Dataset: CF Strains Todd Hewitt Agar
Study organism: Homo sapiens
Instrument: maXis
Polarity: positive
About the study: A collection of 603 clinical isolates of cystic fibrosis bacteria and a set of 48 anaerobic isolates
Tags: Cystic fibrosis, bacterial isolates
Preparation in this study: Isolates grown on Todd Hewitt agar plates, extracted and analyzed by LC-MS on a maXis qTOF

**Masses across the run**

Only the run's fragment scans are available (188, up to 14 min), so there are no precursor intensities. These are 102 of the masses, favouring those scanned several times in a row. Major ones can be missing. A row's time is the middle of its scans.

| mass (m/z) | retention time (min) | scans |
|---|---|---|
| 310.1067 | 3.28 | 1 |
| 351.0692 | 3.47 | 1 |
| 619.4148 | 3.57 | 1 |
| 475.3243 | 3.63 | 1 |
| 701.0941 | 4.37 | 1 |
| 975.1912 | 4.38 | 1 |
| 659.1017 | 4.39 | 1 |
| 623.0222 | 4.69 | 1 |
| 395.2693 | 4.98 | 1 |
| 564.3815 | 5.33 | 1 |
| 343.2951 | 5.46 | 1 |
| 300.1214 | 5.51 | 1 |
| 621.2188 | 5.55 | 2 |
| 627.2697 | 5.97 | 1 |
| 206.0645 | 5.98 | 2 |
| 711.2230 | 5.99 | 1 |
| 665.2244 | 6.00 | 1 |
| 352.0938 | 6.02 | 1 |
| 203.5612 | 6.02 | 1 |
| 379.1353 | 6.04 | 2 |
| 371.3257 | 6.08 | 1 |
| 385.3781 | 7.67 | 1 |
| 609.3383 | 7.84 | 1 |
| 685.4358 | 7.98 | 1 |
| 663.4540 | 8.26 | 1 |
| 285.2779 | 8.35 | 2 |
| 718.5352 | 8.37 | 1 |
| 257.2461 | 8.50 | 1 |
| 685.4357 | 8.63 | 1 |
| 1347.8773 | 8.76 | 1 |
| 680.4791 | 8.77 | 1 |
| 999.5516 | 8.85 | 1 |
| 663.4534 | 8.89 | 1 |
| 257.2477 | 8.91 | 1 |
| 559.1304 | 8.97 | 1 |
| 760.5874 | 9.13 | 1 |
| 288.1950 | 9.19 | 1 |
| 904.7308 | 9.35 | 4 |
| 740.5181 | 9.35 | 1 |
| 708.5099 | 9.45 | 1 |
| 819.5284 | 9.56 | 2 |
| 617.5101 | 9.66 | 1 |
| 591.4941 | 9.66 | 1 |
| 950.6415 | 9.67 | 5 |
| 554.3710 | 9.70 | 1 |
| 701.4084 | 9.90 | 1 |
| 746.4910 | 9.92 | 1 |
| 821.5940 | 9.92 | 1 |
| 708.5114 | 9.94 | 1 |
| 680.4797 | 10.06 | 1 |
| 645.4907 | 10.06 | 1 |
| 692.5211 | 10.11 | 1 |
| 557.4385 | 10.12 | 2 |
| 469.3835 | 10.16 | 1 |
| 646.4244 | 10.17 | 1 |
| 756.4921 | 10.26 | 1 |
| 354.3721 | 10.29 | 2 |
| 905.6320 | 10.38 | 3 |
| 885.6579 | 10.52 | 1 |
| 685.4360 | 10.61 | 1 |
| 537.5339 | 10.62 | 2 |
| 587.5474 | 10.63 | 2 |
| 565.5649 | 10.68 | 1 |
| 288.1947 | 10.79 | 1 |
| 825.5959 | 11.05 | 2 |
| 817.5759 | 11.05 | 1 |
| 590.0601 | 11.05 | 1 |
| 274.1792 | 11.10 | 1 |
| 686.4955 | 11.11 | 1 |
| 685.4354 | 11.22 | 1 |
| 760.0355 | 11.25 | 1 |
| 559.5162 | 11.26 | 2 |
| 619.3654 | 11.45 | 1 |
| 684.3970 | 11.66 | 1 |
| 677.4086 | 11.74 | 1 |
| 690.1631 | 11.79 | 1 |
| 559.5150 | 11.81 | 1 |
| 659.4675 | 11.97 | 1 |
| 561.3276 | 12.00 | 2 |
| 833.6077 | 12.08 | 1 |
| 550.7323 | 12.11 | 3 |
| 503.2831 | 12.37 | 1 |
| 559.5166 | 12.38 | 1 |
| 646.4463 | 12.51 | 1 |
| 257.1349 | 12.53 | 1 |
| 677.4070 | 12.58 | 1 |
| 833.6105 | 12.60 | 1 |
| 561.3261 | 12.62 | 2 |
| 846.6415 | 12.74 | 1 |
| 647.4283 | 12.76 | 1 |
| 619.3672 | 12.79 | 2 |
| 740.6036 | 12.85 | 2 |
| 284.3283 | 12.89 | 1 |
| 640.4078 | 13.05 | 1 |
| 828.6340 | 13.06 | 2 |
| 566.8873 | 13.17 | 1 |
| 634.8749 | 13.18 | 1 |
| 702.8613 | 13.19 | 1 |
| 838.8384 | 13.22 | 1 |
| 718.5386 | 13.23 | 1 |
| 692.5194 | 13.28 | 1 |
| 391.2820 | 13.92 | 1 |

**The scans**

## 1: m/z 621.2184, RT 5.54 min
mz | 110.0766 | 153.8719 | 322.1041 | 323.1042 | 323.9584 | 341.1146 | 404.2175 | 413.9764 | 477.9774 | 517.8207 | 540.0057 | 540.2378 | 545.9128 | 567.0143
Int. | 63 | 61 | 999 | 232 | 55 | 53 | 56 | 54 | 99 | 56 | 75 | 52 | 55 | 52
Ion C34H34N2NaO8+, likely [2M+Na]+ of C17H17NO4; structure open. This ion alone may not settle the call.
Annotated peaks:
540.2378 = C33H34NO6+ (CNNaO2 lost)

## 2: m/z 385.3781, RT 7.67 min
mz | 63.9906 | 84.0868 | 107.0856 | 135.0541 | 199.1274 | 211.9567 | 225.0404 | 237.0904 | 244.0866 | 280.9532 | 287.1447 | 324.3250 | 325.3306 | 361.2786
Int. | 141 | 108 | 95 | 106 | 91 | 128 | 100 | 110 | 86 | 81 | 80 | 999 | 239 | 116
[M+H]+ of C23H48N2O2; a weak lead is N,N-dimethyl-3-(octadecanoylamino)propan-1-amine oxide, CCCCCCCCCCCCCCCCCC(=O)NCCC[N+](C)(C)[O-] or something close to it. This scan alone may not settle the call.
Annotated peaks:
324.3250 = C21H42NO+ (C2H7NO lost)
107.0856 = C8H11+

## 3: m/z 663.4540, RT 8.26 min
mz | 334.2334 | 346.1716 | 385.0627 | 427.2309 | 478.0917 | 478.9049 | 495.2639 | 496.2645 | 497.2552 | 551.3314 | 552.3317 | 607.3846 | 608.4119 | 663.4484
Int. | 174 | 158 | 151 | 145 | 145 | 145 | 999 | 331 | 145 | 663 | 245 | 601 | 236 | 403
[M+H]+ of C42H63O4P; a weak lead is Tris(2,4-di-tert-butylphenyl)phosphate, CC(C)(C)c1ccc(OP(=O)(Oc2ccc(C(C)(C)C)cc2C(C)(C)C)Oc2ccc(C(C)(C)C)cc2C(C)(C)C)c(C(C)(C)C)c1 or something close to it.

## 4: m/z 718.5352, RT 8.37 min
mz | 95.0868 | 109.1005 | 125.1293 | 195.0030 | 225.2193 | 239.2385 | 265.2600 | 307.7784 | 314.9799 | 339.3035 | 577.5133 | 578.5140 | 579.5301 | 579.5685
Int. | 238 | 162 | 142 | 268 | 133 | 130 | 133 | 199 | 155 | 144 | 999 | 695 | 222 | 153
Lipid: PE 34:1 (C39H76NO8P, [M+H]+). Only the total of carbons and double bonds is known.
Annotated peaks:
579.5685 = C38H75O3+ (CH2NO5P lost)
579.5301 = C37H71O4+ (C2H6NO4P lost)
578.5140 = C36H68NO4+ (C3H9O4P lost)
577.5133 = C37H69O4+ (C2H8NO4P lost)
339.3035 = C25H39+
225.2193 = C15H29O+
195.0030 = C5H8O6P+
109.1005 = C8H13+

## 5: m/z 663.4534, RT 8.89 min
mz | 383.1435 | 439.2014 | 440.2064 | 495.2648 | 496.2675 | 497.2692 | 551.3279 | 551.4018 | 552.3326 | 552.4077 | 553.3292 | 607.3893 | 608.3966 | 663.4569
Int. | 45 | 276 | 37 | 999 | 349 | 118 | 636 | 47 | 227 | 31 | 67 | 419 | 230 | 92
[M+H]+ of Tris(2,4-di-tert-butylphenyl)phosphate (C42H63O4P); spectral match. CC(C)(C)c1ccc(OP(=O)(Oc2ccc(C(C)(C)C)cc2C(C)(C)C)Oc2ccc(C(C)(C)C)cc2C(C)(C)C)c(C(C)(C)C)c1.
Annotated peaks:
663.4569 = precursor
607.3893 = C38H56O4P+ (C4H8 lost)
551.3279 = C34H48O4P+ (C8H16 lost)
495.2648 = C30H40O4P+ (C12H24 lost)
439.2014 = C26H32O4P+

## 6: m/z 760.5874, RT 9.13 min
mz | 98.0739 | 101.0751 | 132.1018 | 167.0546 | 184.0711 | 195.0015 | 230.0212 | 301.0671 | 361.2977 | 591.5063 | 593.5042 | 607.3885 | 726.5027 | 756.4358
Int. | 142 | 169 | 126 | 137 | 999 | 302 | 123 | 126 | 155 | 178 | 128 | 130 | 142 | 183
phosphatidylcholine; PC 34:1; C42H82NO8P; [M+H]+. Sum composition; the individual chains are not resolved.
Annotated peaks:
593.5042 = C37H70O3P+ (C5H13NO5 lost)
591.5063 = C34H72O5P+ (C8H11NO3 lost)
184.0711 = C5H15NO4P+
132.1018 = C6H14NO2+

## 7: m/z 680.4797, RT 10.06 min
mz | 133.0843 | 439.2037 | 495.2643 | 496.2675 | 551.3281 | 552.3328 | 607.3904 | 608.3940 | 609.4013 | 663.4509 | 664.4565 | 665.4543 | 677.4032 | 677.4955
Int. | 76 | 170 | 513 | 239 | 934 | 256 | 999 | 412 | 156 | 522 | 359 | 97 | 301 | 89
[M+NH4]+ of C42H63O4P; a weak lead is Tris(2,4-di-tert-butylphenyl)phosphate, CC(C)(C)c1ccc(OP(=O)(Oc2ccc(C(C)(C)C)cc2C(C)(C)C)Oc2ccc(C(C)(C)C)cc2C(C)(C)C)c(C(C)(C)C)c1 or something close to it.
Candidates for C42H63O4P [M+NH4]+, with the chance of each:
43% Tris(2,4-di-tert-butylphenyl)phosphate, CC(C)(C)c1ccc(OP(=O)(Oc2ccc(C(C)(C)C)cc2C(C)(C)C)Oc2ccc(C(C)(C)C)cc2C(C)(C)C)c(C(C)(C)C)c1
57% none of these
Annotated peaks:
663.4509 = C42H64O4P+ (NH3 lost)
609.4013 = C38H58O4P+ (C4H9N lost)
607.3904 = C38H56O4P+ (C4H11N lost)
551.3281 = C34H48O4P+ (C8H19N lost)
495.2643 = C30H40O4P+ (C12H27N lost)
439.2037 = C26H32O4P+

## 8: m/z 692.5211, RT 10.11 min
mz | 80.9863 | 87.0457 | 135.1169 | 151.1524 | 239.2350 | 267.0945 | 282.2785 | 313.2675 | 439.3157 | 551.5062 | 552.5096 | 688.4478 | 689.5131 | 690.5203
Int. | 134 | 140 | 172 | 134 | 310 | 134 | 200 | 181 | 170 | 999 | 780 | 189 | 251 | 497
Lipid: PE 32:0 (C37H74NO8P, [M+H]+).
Annotated peaks:
551.5062 = C35H67O4+ (C2H8NO4P lost)
439.3157 = C22H48O6P+
282.2785 = C18H36NO+
239.2350 = C16H31O+
135.1169 = C10H15+

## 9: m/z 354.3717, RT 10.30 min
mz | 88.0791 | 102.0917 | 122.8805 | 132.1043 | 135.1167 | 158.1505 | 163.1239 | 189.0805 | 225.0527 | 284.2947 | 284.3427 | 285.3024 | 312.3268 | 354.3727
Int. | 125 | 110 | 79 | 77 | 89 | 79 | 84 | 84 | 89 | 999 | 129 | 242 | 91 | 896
Ion C23H48NO+, likely [M+H]+ of C23H47NO; structure open.
Candidates for C23H47NO [M+H]+, with the chance of each:
17% amylamine-C18:0, CCCCCCCCCCCCCCCCCC(=O)NCCCCC
14% N-(3-methylbutyl)octadecanamide, CCCCCCCCCCCCCCCCCC(=O)NCCC(C)C
69% none of these
Annotated peaks:
354.3727 = precursor
312.3268 = C20H42NO+ (C3H6 lost)
284.2947 = C18H38NO+ (C5H10 lost)
135.1167 = C10H15+
102.0917 = C5H12NO+

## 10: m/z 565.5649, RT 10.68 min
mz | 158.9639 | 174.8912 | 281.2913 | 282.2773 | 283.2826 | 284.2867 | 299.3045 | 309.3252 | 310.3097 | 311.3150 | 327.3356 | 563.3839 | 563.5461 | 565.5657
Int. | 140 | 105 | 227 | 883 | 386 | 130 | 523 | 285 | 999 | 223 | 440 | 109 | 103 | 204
[M+H]+ of C36H72N2O2; a weak lead is N-[2-(hexadecanoylamino)ethyl]octadecanamide, CCCCCCCCCCCCCCCCCC(=O)NCCNC(=O)CCCCCCCCCCCCCCC or something close to it.
Annotated peaks:
565.5657 = precursor
327.3356 = C20H43N2O+
310.3097 = C20H40NO+
309.3252 = C20H41N2+
299.3045 = C18H39N2O+
282.2773 = C18H36NO+

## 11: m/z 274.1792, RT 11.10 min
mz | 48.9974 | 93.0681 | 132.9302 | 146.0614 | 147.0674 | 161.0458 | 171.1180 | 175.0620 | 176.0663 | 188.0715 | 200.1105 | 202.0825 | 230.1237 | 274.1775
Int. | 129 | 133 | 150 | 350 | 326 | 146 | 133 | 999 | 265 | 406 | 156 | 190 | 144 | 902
Ion C17H24NO2+, likely [M+H]+ of C17H23NO2; structure open.

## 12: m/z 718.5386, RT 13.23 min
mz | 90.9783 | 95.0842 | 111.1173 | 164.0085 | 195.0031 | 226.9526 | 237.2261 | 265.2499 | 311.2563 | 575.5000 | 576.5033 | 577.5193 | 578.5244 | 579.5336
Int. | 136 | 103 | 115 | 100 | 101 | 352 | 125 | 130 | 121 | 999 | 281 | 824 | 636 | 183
[M+H]+ of PE 34:1, C39H76NO8P (rule-based lipid annotation). Only the total of carbons and double bonds is known.
Annotated peaks:
579.5336 = C37H71O4+ (C2H6NO4P lost)
578.5244 = C33H73NO4P+ (C6H4O4 lost)
577.5193 = C37H69O4+ (C2H8NO4P lost)
575.5000 = C37H67O4+
311.2563 = C19H35O3+
265.2499 = C18H33O+
195.0031 = C5H8O6P+
111.1173 = C8H15+
95.0842 = C7H11+

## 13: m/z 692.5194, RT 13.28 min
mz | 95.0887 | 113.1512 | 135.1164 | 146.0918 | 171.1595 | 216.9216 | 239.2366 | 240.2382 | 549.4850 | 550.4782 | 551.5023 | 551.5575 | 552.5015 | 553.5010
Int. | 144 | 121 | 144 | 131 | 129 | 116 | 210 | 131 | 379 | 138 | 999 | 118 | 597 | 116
[M+H]+ of PE 32:0, C37H74NO8P (rule-based lipid annotation).
Annotated peaks:
551.5023 = C35H67O4+ (C2H8NO4P lost)
550.4782 = C34H64NO4+
549.4850 = C35H65O4+
239.2366 = C16H31O+
135.1164 = C10H15+

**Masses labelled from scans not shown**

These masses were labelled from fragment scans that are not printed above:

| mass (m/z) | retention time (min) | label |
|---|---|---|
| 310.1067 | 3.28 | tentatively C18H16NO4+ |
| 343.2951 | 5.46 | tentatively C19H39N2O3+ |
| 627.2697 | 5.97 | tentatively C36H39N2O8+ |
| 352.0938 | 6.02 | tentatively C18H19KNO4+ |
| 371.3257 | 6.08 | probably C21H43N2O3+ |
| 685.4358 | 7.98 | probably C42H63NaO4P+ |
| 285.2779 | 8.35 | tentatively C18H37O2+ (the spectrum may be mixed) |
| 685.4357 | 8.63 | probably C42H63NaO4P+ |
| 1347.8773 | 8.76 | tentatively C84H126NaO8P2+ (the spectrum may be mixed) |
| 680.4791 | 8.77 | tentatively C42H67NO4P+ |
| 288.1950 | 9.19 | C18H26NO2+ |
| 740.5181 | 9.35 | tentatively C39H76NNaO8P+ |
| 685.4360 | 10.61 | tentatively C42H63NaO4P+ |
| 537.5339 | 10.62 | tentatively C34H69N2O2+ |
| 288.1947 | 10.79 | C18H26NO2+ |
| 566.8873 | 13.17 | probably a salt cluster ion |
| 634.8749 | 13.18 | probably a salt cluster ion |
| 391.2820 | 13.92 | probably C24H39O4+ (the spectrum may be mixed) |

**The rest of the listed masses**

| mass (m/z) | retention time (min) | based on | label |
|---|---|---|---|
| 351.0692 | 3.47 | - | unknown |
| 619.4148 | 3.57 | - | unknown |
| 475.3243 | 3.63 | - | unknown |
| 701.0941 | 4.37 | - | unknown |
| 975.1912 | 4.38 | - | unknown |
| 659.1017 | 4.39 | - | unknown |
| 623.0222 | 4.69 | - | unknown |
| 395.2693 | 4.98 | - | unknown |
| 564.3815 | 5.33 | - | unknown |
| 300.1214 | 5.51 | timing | probably [M+H]+ of the molecule that gives 621.2188 (C17H17NO4) |
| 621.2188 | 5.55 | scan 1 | probably C17H17NO4 [2M+Na]+ |
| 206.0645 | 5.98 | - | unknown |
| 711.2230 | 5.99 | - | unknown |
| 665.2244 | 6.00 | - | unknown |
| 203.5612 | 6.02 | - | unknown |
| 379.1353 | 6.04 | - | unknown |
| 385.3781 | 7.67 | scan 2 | tentatively N,N-dimethyl-3-(octadecanoylamino)propan-1-amine oxide or an isomer, C23H48N2O2 [M+H]+, usually a lab contaminant |
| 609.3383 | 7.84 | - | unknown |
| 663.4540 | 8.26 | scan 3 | tentatively Tris(2,4-di-tert-butylphenyl)phosphate or an isomer, C42H63O4P [M+H]+, usually a lab contaminant |
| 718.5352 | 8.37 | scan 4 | PE 34:1, C39H76NO8P [M+H]+ |
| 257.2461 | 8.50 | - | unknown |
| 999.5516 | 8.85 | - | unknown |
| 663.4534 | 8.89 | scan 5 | putatively Tris(2,4-di-tert-butylphenyl)phosphate, C42H63O4P [M+H]+, usually a lab contaminant |
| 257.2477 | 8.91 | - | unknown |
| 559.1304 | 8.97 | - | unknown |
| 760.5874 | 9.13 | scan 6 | PC 34:1, C42H82NO8P [M+H]+ |
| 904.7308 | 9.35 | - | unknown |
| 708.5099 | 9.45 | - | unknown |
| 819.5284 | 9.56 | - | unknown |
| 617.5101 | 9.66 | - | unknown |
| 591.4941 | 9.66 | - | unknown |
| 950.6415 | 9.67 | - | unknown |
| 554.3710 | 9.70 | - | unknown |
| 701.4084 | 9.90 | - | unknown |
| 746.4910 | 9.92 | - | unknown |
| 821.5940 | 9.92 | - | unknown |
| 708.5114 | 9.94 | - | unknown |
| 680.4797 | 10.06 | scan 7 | tentatively Tris(2,4-di-tert-butylphenyl)phosphate or an isomer, C42H63O4P [M+NH4]+, usually a lab contaminant |
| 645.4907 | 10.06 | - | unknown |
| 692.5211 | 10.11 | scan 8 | PE 32:0, C37H74NO8P [M+H]+ |
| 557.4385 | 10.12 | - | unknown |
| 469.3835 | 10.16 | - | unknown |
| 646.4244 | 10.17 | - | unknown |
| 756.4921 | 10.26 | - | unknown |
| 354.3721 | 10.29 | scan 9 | probably C23H47NO [M+H]+ |
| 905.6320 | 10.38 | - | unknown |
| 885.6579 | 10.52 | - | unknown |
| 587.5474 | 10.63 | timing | probably [M+Na]+ of the molecule that gives 565.5649 (tentatively N-[2-(hexadecanoylamino)ethyl]octadecanamide or an isomer), usually a lab contaminant |
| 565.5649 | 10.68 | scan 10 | tentatively N-[2-(hexadecanoylamino)ethyl]octadecanamide or an isomer, C36H72N2O2 [M+H]+, usually a lab contaminant |
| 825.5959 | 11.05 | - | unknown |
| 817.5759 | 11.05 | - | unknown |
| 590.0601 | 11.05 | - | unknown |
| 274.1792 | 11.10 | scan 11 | probably C17H23NO2 [M+H]+ |
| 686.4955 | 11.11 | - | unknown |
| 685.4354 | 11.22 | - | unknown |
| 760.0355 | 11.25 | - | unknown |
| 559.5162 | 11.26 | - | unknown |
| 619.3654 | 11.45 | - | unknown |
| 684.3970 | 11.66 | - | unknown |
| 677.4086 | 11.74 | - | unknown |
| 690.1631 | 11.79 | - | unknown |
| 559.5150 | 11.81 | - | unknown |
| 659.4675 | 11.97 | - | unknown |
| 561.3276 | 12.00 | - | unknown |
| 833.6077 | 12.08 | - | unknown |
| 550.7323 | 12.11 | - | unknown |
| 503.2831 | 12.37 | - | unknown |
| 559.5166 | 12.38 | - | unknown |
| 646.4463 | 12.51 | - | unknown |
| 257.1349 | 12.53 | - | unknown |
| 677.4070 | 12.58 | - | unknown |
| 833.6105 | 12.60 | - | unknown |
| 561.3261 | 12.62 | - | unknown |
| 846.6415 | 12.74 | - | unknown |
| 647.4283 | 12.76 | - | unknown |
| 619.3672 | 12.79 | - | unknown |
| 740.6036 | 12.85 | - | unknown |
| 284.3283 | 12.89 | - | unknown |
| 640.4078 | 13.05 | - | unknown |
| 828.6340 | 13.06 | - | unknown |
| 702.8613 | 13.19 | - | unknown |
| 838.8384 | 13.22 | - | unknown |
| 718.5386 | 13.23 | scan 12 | PE 34:1, C39H76NO8P [M+H]+ |
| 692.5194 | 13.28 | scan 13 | PE 32:0, C37H74NO8P [M+H]+ |

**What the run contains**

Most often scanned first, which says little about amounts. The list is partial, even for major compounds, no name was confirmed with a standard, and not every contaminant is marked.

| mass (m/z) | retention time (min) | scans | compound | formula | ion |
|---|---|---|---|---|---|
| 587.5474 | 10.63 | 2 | tentatively N-[2-(hexadecanoylamino)ethyl]octadecanamide or an isomer, usually a lab contaminant | C36H72N2O2 | probably [M+Na]+ |
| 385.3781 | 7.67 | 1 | tentatively N,N-dimethyl-3-(octadecanoylamino)propan-1-amine oxide or an isomer, usually a lab contaminant | C23H48N2O2 | [M+H]+ |
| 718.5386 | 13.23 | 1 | PE 34:1 | C39H76NO8P | [M+H]+ |
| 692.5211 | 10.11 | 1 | PE 32:0 | C37H74NO8P | [M+H]+ |
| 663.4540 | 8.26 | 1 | tentatively Tris(2,4-di-tert-butylphenyl)phosphate or an isomer, usually a lab contaminant | C42H63O4P | [M+H]+ |
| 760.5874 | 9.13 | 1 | PC 34:1 | C42H82NO8P | [M+H]+ |